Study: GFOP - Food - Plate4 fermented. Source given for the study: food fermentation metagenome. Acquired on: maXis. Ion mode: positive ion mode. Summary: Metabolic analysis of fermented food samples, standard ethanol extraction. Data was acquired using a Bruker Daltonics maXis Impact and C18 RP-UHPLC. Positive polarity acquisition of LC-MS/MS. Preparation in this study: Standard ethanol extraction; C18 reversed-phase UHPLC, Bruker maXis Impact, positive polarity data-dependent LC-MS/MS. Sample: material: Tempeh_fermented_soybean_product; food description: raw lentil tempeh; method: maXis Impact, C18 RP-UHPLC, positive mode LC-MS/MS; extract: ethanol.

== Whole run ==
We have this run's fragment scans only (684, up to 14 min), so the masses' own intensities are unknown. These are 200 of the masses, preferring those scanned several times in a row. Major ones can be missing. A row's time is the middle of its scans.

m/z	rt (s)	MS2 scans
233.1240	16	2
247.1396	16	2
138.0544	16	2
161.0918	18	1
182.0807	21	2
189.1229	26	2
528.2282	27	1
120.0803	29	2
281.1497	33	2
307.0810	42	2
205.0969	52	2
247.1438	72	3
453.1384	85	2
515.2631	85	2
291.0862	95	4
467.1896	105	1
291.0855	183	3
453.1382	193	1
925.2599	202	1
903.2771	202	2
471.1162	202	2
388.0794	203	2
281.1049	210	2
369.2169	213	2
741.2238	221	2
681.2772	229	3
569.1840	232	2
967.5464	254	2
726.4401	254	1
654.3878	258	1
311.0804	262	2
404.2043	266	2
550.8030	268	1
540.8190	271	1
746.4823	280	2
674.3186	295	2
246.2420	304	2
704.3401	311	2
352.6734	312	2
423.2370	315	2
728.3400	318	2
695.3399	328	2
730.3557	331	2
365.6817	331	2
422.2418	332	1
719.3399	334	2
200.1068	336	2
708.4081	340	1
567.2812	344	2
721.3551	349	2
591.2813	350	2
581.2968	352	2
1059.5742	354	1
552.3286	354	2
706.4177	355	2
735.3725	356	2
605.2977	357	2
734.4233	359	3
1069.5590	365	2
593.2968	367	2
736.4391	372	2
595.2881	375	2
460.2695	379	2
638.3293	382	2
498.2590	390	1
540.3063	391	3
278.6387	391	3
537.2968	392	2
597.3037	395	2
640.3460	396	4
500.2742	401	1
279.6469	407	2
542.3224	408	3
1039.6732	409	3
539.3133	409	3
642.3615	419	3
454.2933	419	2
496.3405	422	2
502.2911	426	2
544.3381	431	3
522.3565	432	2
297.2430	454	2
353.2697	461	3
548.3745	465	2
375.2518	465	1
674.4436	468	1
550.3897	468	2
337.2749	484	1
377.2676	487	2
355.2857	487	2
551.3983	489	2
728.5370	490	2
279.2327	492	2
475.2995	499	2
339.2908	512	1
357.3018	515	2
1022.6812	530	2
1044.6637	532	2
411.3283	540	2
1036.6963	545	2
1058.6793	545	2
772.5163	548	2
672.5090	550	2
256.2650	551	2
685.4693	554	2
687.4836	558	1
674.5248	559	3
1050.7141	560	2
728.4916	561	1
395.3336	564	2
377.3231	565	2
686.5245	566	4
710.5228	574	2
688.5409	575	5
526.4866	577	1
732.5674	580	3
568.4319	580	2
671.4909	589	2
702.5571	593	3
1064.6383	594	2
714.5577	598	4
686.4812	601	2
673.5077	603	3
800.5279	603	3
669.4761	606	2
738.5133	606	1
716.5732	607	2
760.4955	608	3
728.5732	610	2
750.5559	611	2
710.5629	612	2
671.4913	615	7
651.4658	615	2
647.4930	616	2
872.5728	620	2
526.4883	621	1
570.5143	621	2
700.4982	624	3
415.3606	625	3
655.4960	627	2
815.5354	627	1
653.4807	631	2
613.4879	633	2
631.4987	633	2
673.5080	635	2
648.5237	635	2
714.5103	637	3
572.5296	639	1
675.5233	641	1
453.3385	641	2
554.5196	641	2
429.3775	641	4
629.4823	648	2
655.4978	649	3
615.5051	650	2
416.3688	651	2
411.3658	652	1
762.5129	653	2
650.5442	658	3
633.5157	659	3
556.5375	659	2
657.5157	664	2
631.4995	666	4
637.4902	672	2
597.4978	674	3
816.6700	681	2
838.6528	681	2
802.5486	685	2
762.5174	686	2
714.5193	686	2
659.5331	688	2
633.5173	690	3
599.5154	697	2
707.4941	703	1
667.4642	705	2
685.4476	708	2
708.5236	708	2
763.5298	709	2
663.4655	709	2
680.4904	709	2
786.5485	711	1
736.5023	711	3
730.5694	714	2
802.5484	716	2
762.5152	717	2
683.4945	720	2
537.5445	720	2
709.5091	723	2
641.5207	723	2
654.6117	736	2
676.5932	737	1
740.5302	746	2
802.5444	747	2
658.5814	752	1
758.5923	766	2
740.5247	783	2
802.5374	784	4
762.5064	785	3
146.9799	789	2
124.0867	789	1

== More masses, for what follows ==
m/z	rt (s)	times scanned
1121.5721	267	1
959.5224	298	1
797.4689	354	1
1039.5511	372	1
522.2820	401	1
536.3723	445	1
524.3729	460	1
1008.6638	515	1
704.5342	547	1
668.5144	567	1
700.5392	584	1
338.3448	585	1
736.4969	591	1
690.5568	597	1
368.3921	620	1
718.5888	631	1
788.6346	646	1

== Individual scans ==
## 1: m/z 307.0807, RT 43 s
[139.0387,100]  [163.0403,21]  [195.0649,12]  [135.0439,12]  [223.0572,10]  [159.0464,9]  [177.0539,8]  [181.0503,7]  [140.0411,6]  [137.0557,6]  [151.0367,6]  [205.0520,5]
Epigallocatechin, C15H14O7, [M+H]+, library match (level 2). SMILES Oc1cc(O)c2c(c1)OC(c1cc(O)c(O)c(O)c1)C(O)C2.
Peak assignments:
  223.0572 C11H11O5+ loss of C4H4O2
  195.0649 C10H11O4+
  181.0503 C9H9O4+ from *C1Oc2cc(O)cc(O)c2CC1O
  177.0539 C10H9O3+
  163.0403 C9H7O3+
  139.0387 C7H7O3+
  135.0439 C8H7O2+

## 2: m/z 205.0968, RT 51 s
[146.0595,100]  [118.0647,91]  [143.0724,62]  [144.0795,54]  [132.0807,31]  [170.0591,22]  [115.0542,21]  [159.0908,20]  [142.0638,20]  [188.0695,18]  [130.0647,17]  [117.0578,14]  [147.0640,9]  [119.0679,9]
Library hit: Tryptophan; C11H12N2O2; [M+H]+; O=C(O)C(N)Cc1c[nH]c2ccccc12. Isomers are not excluded.
Peak assignments:
  188.0695 C11H10NO2+ loss of NH3
  170.0591 C11H8NO+ loss of H2O + NH3
  159.0908 C10H11N2+ tryptophan immonium
  146.0595 C9H8NO+ loss of C2H5NO
  144.0795 C10H10N+ loss of CH3NO2
  142.0638 C10H8N+ loss of CH5NO2
  132.0807 C9H10N+ from *Cc1c[nH]c2ccccc12
  130.0647 C9H8N+ indolylmethyl (quinolinium)
  118.0647 C8H8N+ from *c1c[nH]c2ccccc12
  115.0542 C9H7+ loss of C2H6N2O2

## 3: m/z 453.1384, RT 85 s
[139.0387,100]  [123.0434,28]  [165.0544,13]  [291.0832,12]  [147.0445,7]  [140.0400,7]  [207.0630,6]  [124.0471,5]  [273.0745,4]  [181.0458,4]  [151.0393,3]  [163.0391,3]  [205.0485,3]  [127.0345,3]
[M+H]+ of C21H24O11; a weak lead is Catechin 7-O-glucopyranoside, OCC1OC(Oc2cc(O)c3c(c2)OC(c2ccc(O)c(O)c2)C(O)C3)C(O)C(O)C1O or something close to it. Class: Flavonoids.
Peak assignments:
  291.0832 C15H15O6+
  273.0745 C15H13O5+
  207.0630 C11H11O4+
  165.0544 C9H9O3+
  147.0445 C9H7O2+
  139.0387 C7H7O3+
  123.0434 C7H7O2+
Chance of each structure for C21H24O11 [M+H]+:
  Catechin 7-O-glucopyranoside, OCC1OC(Oc2cc(O)c3c(c2)OC(c2ccc(O)c(O)c2)C(O)C3)C(O)C(O)C1O 47%
  Catechin-5-O-glucoside, OCC1OC(Oc2cc(O)cc3c2CC(O)C(c2ccc(O)c(O)c2)O3)C(O)C(O)C1O 17%
  Catechin 4'-O-glucopyranoside, OCC1OC(Oc2ccc(C3Oc4cc(O)cc(O)c4CC3O)cc2O)C(O)C(O)C1O 7%
  Catechin 3'-glucoside, OCC1OC(Oc2cc(C3Oc4cc(O)cc(O)c4CC3O)ccc2O)C(O)C(O)C1O 5%
  something else 24%

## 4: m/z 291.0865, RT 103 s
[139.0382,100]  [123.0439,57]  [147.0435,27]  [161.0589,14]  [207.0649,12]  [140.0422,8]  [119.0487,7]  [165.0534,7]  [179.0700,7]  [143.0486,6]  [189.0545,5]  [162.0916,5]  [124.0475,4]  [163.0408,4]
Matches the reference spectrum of epicatechin. Formula C15H14O6, ion [M+H]+, structure Oc1cc(O)c2c(c1)OC(c1ccc(O)c(O)c1)C(O)C2. Ambiguous: 3`,4,4`,5,7-Pentahydroxyflavan (Oc1cc(O)c2c(c1)OC(c1ccc(O)c(O)c1)CC2O) fits too.
Peak assignments:
  207.0649 C11H11O4+ loss of C4H4O2
  189.0545 C11H9O3+
  179.0700 C10H11O3+
  165.0534 C9H9O3+
  161.0589 C10H9O2+
  147.0435 C9H7O2+
  143.0486 C10H7O+
  139.0382 C7H7O3+
  123.0439 C7H7O2+
  119.0487 C8H7O+

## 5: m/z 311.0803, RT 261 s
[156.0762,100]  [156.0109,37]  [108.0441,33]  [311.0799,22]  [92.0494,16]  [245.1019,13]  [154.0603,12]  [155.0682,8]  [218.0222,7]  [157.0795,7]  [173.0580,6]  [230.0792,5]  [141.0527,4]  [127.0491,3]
[M+H]+ of C12H14N4O4S, probably Sulfadimethoxine, COc1cc(NS(=O)(=O)c2ccc(N)cc2)nc(OC)n1. Class: Benzene and substituted derivatives.
Peak assignments:
  311.0799 C12H15N4O4S+ (precursor)
  245.1019 C12H13N4O2+ loss of H2O2S
  218.0222 C6H8N3O4S+ from *S(=O)(=O)Nc1cc(OC)nc(OC)n1
  156.0762 C6H10N3O2+ from *Nc1cc(OC)nc(OC)n1
  156.0109 C6H6NO2S+ from *S(=O)(=O)c1ccc(N)cc1
  154.0603 C6H8N3O2+ from *Nc1cc(OC)nc(OC)n1
  108.0441 C6H6NO+
  92.0494 C6H6N+ from *c1ccc(N)cc1
Chance of each structure for C12H14N4O4S [M+H]+:
  Sulfadimethoxine, COc1cc(NS(=O)(=O)c2ccc(N)cc2)nc(OC)n1 79%
  sulphamoprine, COc1cc(OC)nc(NS(=O)(=O)c2ccc(N)cc2)n1 9%
  Sulfadoxine, COc1ncnc(NS(=O)(=O)c2ccc(N)cc2)c1OC 5%
  something else 7%

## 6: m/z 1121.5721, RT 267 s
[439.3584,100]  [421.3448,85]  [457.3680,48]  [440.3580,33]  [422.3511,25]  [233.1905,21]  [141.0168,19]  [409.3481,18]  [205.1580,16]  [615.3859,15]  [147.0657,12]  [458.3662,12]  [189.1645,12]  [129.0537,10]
[M+H]+ of C54H88O24; a weak lead is CC1OC(OC2C(OC3C(OC4CCC5(C)C(CCC6(C)C5CC=C5C7CC(C)(C)C(O)C(OC8OC(CO)C(O)C(O)C8O)C7(C)CCC56C)C4(C)CO)OC(C(=O)O)C(O)C3O)OC(CO)C(O)C2O)C(O)C(O)C1O or something close to it. Class: Prenol lipids.
Peak assignments:
  457.3680 C30H49O3+
  439.3584 C30H47O2+
  421.3448 C30H45O+
  409.3481 C29H45O+
  233.1905 C16H25O+
  205.1580 C14H21O+
  189.1645 C14H21+
  147.0657 C6H11O4+
  141.0168 C6H5O4+
  129.0537 C6H9O3+

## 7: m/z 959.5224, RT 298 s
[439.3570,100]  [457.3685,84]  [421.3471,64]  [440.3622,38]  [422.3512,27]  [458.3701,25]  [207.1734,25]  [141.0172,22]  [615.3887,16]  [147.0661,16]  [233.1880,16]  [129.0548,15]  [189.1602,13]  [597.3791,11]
[M+H]+ of C48H78O19; a weak lead is CC1OC(OC2C(OC3C(OC4CCC5(C)C(CCC6(C)C5CC=C5C7CC(C)(CO)CC(O)C7(C)CCC56C)C4(C)CO)OC(C(=O)O)C(O)C3O)OC(CO)C(O)C2O)C(O)C(O)C1O or something close to it.
Peak assignments:
  457.3685 C30H49O3+
  439.3570 C30H47O2+
  233.1880 C16H25O+
  207.1734 C14H23O+
  147.0661 C6H11O4+
  141.0172 C6H5O4+
  129.0548 C6H9O3+
Chance of each structure for C48H78O19 [M+H]+:
  CC1OC(OC2C(OC3C(OC4CCC5(C)C(CCC6(C)C5CC=C5C7CC(C)(CO)CC(O)C7(C)CCC56C)C4(C)CO)OC(C(=O)O)C(O)C3O)OC(CO)C(O)C2O)C(O)C(O)C1O 26%
  soyasaponin A3, CC1OC(OC2C(OC3C(OC4CCC5(C)C(CCC6(C)C5CC=C5C7CC(C)(C)C(O)C(O)C7(C)CCC56C)C4(C)CO)OC(C(=O)O)C(O)C3O)OC(CO)C(O)C2O)C(O)C(O)C1O 11%
  CC1OC(OC2C(OC3C(OC4CCC5(C)C(CCC6(C)C5CC=C5C7CC(C)(CO)C(C)C(O)C7(C)CCC56C)C4CO)OC(C(=O)O)C(O)C3O)OC(CO)C(O)C2O)C(O)C(O)C1O 5%
  something else 58%

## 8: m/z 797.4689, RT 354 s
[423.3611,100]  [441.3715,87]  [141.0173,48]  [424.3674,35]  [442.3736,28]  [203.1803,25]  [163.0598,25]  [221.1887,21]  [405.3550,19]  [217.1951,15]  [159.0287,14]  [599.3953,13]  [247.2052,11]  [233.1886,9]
[M+H]+ of C42H68O14; a weak lead is Soyasaponin III, CC1(C)CC(O)C2(C)CCC3(C)C(=CCC4C5(C)CCC(OC6OC(C(=O)O)C(O)C(O)C6OC6OC(CO)C(O)C(O)C6O)C(C)(CO)C5CCC43C)C2C1 or something close to it.
Peak assignments:
  441.3715 C30H49O2+
  423.3611 C30H47O+
  247.2052 C17H27O+
  233.1886 C16H25O+
  221.1887 C15H25O+
  217.1951 C16H25+
  203.1803 C15H23+
  163.0598 C6H11O5+
  159.0287 C6H7O5+
  141.0173 C6H5O4+

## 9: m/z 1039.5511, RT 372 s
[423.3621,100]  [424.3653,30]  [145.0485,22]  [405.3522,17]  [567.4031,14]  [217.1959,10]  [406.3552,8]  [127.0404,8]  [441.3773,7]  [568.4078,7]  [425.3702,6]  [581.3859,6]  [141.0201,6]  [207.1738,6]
[M+H]+ of C53H82O20; probably 3-Rha(1-2)Ara(1-2)GluA-22-DDMP Soyasaponenol B (NMR), CC1=C(O)C(=O)CC(OC2CC(C)(C)CC3C4=CCC5C6(C)CCC(OC7OC(C(=O)O)C(O)C(O)C7OC7OCC(O)C(O)C7OC7OC(C)C(O)C(O)C7O)C(C)(CO)C6CCC5(C)C4(C)CCC23C)O1 or a near isomer. Class: Organooxygen compounds.
Peak assignments:
  441.3773 C30H49O2+
  423.3621 C30H47O+
  217.1959 C16H25+
  207.1738 C14H23O+
  145.0485 C6H9O4+
  127.0404 C6H7O3+

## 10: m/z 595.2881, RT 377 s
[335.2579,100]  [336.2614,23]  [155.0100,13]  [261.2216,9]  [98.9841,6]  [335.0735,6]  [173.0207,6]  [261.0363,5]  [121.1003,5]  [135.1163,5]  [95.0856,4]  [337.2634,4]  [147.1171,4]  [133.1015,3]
Probably LPI 18:3, C27H47O12P, as [M+H]+.
Peak assignments:
  335.2579 C21H35O3+
  335.0735 C9H20O11P+
  261.2216 C18H29O+
  173.0207 C3H10O6P+
  155.0100 C3H8O5P+
  135.1163 C10H15+
  121.1003 C9H13+
  98.9841 H4O4P+
  95.0856 C7H11+

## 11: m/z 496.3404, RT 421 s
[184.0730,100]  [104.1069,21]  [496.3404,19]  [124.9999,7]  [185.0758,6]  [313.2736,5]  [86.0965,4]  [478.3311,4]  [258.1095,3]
[M+H]+ of LPC 16:0, C24H50NO7P (rule-based lipid annotation).
Peak assignments:
  496.3404 C24H51NO7P+ (precursor)
  313.2736 C19H37O3+
  184.0730 C5H15NO4P+
  124.9999 C2H6O4P+
  104.1069 C5H14NO+
  86.0965 C5H12N+

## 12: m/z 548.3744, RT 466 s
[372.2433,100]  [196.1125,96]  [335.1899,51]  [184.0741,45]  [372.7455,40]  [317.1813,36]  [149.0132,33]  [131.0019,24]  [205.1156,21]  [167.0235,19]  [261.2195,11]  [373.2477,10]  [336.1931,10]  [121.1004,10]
lysophosphatidylcholine; LPC 20:2; C28H54NO7P; [M+H]+.
Peak assignments:
  261.2195 C18H29O+
  196.1125 C14H14N+
  121.1004 C9H13+

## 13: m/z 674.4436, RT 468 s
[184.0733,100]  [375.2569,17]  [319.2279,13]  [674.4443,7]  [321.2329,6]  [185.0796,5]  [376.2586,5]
Tentatively the lipid PS O-29:3 (C35H64NO9P, [M+H]+).
Peak assignments:
  674.4443 C35H65NO9P+ (precursor)
  375.2569 C23H35O4+
  319.2279 C20H31O3+

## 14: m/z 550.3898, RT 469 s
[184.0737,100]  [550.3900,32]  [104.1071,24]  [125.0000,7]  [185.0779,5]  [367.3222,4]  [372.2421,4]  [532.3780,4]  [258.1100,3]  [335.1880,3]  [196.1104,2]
[M+H]+ of LPC 20:1, C28H56NO7P (rule-based lipid annotation). The chain is known only by its carbons and double bonds.
Peak assignments:
  550.3900 C28H57NO7P+ (precursor)
  367.3222 C23H43O3+
  125.0000 C2H6O4P+
  104.1071 C5H14NO+

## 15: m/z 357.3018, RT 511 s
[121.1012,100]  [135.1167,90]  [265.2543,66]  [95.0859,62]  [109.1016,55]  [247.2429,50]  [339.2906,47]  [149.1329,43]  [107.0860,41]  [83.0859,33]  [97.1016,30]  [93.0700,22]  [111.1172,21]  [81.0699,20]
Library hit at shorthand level: MG 18:1 | C21H40O4 | [M+H]+. Double-bond position and branching are not determined.
Peak assignments:
  339.2906 C21H39O3+ loss of H2O
  265.2543 C18H33O+ loss of C3H8O3
  247.2429 C18H31+
  149.1329 C11H17+
  135.1167 C10H15+
  121.1012 C9H13+
  111.1172 C8H15+
  109.1016 C8H13+
  107.0860 C8H11+
  97.1016 C7H13+
  95.0859 C7H11+
  93.0700 C7H9+
  83.0859 C6H11+
  81.0699 C6H9+

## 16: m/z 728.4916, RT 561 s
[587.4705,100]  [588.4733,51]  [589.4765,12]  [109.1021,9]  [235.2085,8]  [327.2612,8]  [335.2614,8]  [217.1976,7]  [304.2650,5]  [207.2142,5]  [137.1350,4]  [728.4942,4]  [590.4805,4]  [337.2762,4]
Probably PE 34:4;O, C39H70NO9P, as [M+H]+.
Peak assignments:
  588.4733 C33H67NO5P+
  587.4705 C37H63O5+
  304.2650 C20H34NO+
  109.1021 C8H13+

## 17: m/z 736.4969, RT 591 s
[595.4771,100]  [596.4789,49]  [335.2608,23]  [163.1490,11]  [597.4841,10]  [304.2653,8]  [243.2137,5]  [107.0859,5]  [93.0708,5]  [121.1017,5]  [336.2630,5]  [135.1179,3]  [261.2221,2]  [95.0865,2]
Tentatively the lipid PE 36:6 (C41H70NO8P, [M+H]+).
Peak assignments:
  595.4771 C39H63O4+
  304.2653 C20H34NO+
  163.1490 C12H19+
  121.1017 C9H13+
  107.0859 C8H11+
  93.0708 C7H9+

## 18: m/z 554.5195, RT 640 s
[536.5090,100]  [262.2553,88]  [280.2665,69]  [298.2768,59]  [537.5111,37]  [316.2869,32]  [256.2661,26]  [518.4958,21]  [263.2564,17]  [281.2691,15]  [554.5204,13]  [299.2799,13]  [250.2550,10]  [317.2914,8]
Tentatively the lipid Cer 34:1;O3 (C34H67NO4, [M+H]+).
Peak assignments:
  536.5090 C34H66NO3+ loss of H2O
  518.4958 C34H64NO2+ loss of 2 H2O
  316.2869 C18H38NO3+
  298.2768 C18H36NO2+
  262.2553 C18H32N+
  256.2661 C16H34NO+
  250.2550 C17H32N+

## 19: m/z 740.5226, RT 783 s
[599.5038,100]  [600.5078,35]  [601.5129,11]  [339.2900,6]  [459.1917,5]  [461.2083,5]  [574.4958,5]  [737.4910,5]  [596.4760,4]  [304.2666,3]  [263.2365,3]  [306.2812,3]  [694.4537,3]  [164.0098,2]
[M+H]+ of PE 36:4, C41H74NO8P (rule-based lipid annotation).
Peak assignments:
  599.5038 C39H67O4+
  596.4760 C35H67NO4P+
  339.2900 C21H39O3+

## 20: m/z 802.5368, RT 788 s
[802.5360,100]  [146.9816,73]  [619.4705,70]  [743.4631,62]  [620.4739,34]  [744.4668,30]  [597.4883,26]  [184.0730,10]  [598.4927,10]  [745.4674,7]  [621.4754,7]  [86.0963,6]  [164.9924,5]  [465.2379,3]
[M+Na]+ of PC 36:5, C44H78NO8P.
Peak assignments:
  802.5360 C44H78NNaO8P+ (precursor)
  743.4631 C41H69NaO8P+ loss of C3H9N
  164.9924 C2H7NaO5P+
  146.9816 C2H5NaO4P+
  86.0963 C5H12N+

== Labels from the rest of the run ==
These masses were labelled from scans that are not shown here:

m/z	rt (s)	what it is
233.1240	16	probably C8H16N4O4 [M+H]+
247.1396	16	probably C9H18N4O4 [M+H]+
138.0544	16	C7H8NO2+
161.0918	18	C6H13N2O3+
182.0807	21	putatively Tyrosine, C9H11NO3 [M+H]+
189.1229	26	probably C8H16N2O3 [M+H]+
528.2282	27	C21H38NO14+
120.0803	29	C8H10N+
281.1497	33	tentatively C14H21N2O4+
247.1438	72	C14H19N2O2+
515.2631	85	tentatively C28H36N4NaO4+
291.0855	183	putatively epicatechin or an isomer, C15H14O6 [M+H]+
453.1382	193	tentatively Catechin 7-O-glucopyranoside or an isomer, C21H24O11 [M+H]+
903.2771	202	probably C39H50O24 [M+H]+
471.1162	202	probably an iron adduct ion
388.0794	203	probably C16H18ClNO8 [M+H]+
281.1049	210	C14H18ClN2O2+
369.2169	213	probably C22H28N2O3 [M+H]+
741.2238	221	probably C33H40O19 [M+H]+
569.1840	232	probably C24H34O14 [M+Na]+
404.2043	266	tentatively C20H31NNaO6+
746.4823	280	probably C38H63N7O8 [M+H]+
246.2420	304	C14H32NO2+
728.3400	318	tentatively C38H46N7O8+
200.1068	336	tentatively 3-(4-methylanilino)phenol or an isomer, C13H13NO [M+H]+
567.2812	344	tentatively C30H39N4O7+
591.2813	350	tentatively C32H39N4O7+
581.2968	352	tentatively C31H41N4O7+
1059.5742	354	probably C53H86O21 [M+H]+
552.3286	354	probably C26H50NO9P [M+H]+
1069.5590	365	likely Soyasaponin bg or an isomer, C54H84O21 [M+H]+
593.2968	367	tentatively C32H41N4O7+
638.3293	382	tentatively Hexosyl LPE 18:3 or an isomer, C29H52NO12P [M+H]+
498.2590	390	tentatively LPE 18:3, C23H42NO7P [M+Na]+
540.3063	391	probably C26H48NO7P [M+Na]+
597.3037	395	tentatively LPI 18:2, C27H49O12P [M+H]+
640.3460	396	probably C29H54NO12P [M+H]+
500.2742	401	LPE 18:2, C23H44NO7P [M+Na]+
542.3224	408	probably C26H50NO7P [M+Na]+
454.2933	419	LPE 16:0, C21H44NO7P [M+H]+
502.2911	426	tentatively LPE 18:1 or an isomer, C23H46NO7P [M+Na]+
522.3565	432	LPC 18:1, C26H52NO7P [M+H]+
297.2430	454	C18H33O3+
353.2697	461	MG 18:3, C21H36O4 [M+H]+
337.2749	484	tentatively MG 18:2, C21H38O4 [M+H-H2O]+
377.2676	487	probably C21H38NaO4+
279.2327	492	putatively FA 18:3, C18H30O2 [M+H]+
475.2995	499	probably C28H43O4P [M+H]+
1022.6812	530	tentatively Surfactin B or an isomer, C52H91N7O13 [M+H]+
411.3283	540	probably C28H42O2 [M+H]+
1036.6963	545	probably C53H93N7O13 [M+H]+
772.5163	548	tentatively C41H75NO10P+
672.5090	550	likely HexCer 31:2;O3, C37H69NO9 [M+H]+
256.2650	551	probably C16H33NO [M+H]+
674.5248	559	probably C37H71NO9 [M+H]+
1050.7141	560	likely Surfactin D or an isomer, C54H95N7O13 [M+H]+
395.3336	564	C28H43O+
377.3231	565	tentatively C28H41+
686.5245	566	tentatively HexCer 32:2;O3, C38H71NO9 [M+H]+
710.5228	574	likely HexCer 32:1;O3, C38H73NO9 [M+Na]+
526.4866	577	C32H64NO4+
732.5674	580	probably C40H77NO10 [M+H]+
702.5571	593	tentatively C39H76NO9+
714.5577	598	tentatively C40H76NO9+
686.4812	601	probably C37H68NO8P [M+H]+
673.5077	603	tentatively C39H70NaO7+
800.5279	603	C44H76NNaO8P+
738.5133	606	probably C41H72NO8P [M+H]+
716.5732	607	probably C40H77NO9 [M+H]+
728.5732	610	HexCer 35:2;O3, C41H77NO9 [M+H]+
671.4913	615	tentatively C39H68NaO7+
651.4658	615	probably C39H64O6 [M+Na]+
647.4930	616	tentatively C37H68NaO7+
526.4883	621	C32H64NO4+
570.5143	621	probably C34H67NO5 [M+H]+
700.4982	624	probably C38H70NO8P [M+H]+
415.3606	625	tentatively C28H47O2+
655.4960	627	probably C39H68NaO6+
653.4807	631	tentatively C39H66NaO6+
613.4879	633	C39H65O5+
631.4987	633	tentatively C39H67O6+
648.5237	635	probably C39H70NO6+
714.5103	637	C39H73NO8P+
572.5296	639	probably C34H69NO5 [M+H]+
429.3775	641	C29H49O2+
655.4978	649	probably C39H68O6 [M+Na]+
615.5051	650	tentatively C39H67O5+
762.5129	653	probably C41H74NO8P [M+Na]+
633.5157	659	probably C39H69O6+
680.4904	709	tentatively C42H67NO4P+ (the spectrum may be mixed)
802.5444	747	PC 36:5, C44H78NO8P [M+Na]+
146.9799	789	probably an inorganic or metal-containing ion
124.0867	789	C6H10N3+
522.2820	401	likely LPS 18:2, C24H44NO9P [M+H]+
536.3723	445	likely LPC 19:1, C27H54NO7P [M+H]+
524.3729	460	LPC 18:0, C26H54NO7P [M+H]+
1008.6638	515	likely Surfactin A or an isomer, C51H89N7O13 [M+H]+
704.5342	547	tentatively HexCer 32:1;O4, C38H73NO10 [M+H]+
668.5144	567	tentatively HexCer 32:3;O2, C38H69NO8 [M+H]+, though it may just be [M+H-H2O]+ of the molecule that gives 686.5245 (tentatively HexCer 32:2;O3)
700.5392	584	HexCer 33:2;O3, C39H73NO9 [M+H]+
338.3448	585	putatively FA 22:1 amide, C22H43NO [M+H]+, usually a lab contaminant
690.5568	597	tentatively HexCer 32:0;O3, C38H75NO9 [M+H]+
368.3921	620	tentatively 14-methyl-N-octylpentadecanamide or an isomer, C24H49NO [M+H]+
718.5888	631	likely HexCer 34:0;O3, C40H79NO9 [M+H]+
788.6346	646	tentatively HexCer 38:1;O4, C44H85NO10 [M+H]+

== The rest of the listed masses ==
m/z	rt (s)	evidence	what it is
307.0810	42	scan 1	putatively Epigallocatechin, C15H14O7 [M+H]+
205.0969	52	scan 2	putatively Tryptophan, C11H12N2O2 [M+H]+
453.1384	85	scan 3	tentatively Catechin 7-O-glucopyranoside or an isomer, C21H24O11 [M+H]+
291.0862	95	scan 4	putatively epicatechin or an isomer, C15H14O6 [M+H]+
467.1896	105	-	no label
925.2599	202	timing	probably [M+Na]+ of the molecule that gives 903.2771 (C39H50O24)
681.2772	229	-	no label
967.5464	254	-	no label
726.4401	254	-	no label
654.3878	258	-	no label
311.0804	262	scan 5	likely Sulfadimethoxine, C12H14N4O4S [M+H]+, often an added standard
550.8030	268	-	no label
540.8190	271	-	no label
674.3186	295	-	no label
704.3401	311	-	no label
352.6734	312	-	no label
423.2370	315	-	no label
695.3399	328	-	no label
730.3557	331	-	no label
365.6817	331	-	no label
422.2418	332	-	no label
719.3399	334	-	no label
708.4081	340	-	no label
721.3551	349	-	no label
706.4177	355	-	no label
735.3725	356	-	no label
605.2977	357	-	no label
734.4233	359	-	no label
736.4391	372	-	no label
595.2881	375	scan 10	likely LPI 18:3, C27H47O12P [M+H]+
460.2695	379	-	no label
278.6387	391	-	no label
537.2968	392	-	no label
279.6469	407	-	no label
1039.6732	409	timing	probably [2M+H]+ of the molecule that gives 542.3224 (C26H50NO7P)
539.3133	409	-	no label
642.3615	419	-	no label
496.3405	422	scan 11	LPC 16:0, C24H50NO7P [M+H]+
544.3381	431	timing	probably [M+Na]+ of the molecule that gives 522.3565 (LPC 18:1)
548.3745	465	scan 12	LPC 20:2, C28H54NO7P [M+H]+
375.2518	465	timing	probably [M+Na]+ of the molecule that gives 353.2697 (MG 18:3)
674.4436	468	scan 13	tentatively PS O-29:3, C35H64NO9P [M+H]+
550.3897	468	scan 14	LPC 20:1, C28H56NO7P [M+H]+
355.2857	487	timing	probably [M+H]+ of the molecule that gives 337.2749 (tentatively MG 18:2)
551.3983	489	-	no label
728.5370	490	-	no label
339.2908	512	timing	probably [M+H-H2O]+ of the molecule that gives 357.3018 (putatively MG 18:1)
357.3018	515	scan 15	putatively MG 18:1, C21H40O4 [M+H]+
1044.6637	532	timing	probably [M+Na]+ of the molecule that gives 1022.6812 (tentatively Surfactin B or an isomer)
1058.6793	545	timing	probably [M+Na]+ of the molecule that gives 1036.6963 (C53H93N7O13)
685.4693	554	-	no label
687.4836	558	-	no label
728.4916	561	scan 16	likely PE 34:4;O, C39H70NO9P [M+H]+
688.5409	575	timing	probably [M+H]+ of the molecule that gives 710.5228 (likely HexCer 32:1;O3)
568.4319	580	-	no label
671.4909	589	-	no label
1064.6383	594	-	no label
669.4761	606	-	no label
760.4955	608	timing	probably [M+Na]+ of the molecule that gives 738.5133 (C41H72NO8P)
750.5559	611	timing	probably [M+Na]+ of the molecule that gives 728.5732 (HexCer 35:2;O3)
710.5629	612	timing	probably [M+H-H2O]+ of the molecule that gives 728.5732 (HexCer 35:2;O3)
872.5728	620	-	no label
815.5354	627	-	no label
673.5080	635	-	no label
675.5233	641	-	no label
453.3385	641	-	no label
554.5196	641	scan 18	tentatively Cer 34:1;O3, C34H67NO4 [M+H]+
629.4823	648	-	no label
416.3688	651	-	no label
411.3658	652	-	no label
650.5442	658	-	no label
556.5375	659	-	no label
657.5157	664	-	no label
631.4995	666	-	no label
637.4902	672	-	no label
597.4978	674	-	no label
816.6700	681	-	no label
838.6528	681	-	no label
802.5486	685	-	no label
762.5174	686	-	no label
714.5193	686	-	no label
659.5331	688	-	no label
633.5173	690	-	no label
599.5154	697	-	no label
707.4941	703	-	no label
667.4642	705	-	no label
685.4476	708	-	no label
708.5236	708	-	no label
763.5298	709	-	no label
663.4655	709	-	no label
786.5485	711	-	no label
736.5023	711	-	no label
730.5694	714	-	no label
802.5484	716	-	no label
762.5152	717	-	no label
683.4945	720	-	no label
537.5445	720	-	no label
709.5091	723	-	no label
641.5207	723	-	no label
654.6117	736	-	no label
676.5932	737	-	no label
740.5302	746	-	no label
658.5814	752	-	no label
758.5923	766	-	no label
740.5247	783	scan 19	PE 36:4, C41H74NO8P [M+H]+
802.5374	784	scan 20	PC 36:5, C44H78NO8P [M+Na]+
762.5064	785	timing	probably [M+Na]+ of the molecule that gives 740.5247 (PE 36:4)
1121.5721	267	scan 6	tentatively CC1OC(OC2C(OC3C(OC4CCC5(C)C(CCC6(C)C5CC=C5C7CC(C)(C)C(O)C(OC8OC(CO)C(O)C(O)C8O)C7(C)CCC56C)C4(C)CO)OC(C(=O)O)C(O)C3O)OC(CO)C(O)C2O)C(O)C(O)C1O or an isomer, C54H88O24 [M+H]+
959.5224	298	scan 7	tentatively CC1OC(OC2C(OC3C(OC4CCC5(C)C(CCC6(C)C5CC=C5C7CC(C)(CO)CC(O)C7(C)CCC56C)C4(C)CO)OC(C(=O)O)C(O)C3O)OC(CO)C(O)C2O)C(O)C(O)C1O or an isomer, C48H78O19 [M+H]+
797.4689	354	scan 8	tentatively Soyasaponin III or an isomer, C42H68O14 [M+H]+
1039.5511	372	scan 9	likely 3-Rha(1-2)Ara(1-2)GluA-22-DDMP Soyasaponenol B (NMR) or an isomer, C53H82O20 [M+H]+
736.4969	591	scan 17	tentatively PE 36:6, C41H70NO8P [M+H]+

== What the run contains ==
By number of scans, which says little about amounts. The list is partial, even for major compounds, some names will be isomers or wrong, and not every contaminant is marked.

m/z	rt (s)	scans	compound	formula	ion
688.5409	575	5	likely HexCer 32:1;O3	C38H73NO9	probably [M+H]+
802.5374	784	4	PC 36:5	C44H78NO8P	[M+Na]+
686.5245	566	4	tentatively HexCer 32:2;O3	C38H71NO9	[M+H]+
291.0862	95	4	putatively epicatechin or an isomer	C15H14O6	[M+H]+
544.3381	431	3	LPC 18:1	C26H52NO7P	probably [M+Na]+
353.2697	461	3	MG 18:3	C21H36O4	[M+H]+
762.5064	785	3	PE 36:4	C41H74NO8P	probably [M+Na]+
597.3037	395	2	tentatively LPI 18:2	C27H49O12P	[M+H]+
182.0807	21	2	putatively Tyrosine	C9H11NO3	[M+H]+
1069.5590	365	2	likely Soyasaponin bg or an isomer	C54H84O21	[M+H]+
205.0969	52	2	putatively Tryptophan	C11H12N2O2	[M+H]+
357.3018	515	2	putatively MG 18:1	C21H40O4	[M+H]+
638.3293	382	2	tentatively Hexosyl LPE 18:3 or an isomer	C29H52NO12P	[M+H]+
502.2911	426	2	tentatively LPE 18:1 or an isomer	C23H46NO7P	[M+Na]+
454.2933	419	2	LPE 16:0	C21H44NO7P	[M+H]+
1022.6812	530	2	tentatively Surfactin B or an isomer	C52H91N7O13	[M+H]+
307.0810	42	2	putatively Epigallocatechin	C15H14O7	[M+H]+
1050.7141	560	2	likely Surfactin D or an isomer	C54H95N7O13	[M+H]+
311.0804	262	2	likely Sulfadimethoxine, often an added standard	C12H14N4O4S	[M+H]+
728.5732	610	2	HexCer 35:2;O3	C41H77NO9	[M+H]+
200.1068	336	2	tentatively 3-(4-methylanilino)phenol or an isomer	C13H13NO	[M+H]+
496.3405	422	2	LPC 16:0	C24H50NO7P	[M+H]+
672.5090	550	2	likely HexCer 31:2;O3	C37H69NO9	[M+H]+
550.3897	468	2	LPC 20:1	C28H56NO7P	[M+H]+
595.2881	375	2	likely LPI 18:3	C27H47O12P	[M+H]+
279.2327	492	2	putatively FA 18:3	C18H30O2	[M+H]+
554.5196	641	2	tentatively Cer 34:1;O3	C34H67NO4	[M+H]+
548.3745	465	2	LPC 20:2	C28H54NO7P	[M+H]+
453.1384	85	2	tentatively Catechin 7-O-glucopyranoside or an isomer	C21H24O11	[M+H]+
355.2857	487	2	tentatively MG 18:2	C21H38O4	probably [M+H]+
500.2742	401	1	LPE 18:2	C23H44NO7P	[M+Na]+
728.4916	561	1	likely PE 34:4;O	C39H70NO9P	[M+H]+
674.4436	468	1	tentatively PS O-29:3	C35H64NO9P	[M+H]+
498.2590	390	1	tentatively LPE 18:3	C23H42NO7P	[M+Na]+
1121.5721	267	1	tentatively CC1OC(OC2C(OC3C(OC4CCC5(C)C(CCC6(C)C5CC=C5C7CC(C)(C)C(O)C(OC8OC(CO)C(O)C(O)C8O)C7(C)CCC56C)C4(C)CO)OC(C(=O)O)C(O)C3O)OC(CO)C(O)C2O)C(O)C(O)C1O or an isomer	C54H88O24	[M+H]+
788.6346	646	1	tentatively HexCer 38:1;O4	C44H85NO10	[M+H]+
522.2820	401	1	likely LPS 18:2	C24H44NO9P	[M+H]+
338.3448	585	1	putatively FA 22:1 amide, usually a lab contaminant	C22H43NO	[M+H]+
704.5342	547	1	tentatively HexCer 32:1;O4	C38H73NO10	[M+H]+
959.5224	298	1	tentatively CC1OC(OC2C(OC3C(OC4CCC5(C)C(CCC6(C)C5CC=C5C7CC(C)(CO)CC(O)C7(C)CCC56C)C4(C)CO)OC(C(=O)O)C(O)C3O)OC(CO)C(O)C2O)C(O)C(O)C1O or an isomer	C48H78O19	[M+H]+
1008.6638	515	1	likely Surfactin A or an isomer	C51H89N7O13	[M+H]+
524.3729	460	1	LPC 18:0	C26H54NO7P	[M+H]+
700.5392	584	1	HexCer 33:2;O3	C39H73NO9	[M+H]+
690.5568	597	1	tentatively HexCer 32:0;O3	C38H75NO9	[M+H]+
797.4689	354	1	tentatively Soyasaponin III or an isomer	C42H68O14	[M+H]+
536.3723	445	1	likely LPC 19:1	C27H54NO7P	[M+H]+
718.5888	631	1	likely HexCer 34:0;O3	C40H79NO9	[M+H]+
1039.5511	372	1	likely 3-Rha(1-2)Ara(1-2)GluA-22-DDMP Soyasaponenol B (NMR) or an isomer	C53H82O20	[M+H]+
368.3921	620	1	tentatively 14-methyl-N-octylpentadecanamide or an isomer	C24H49NO	[M+H]+
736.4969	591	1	tentatively PE 36:6	C41H70NO8P	[M+H]+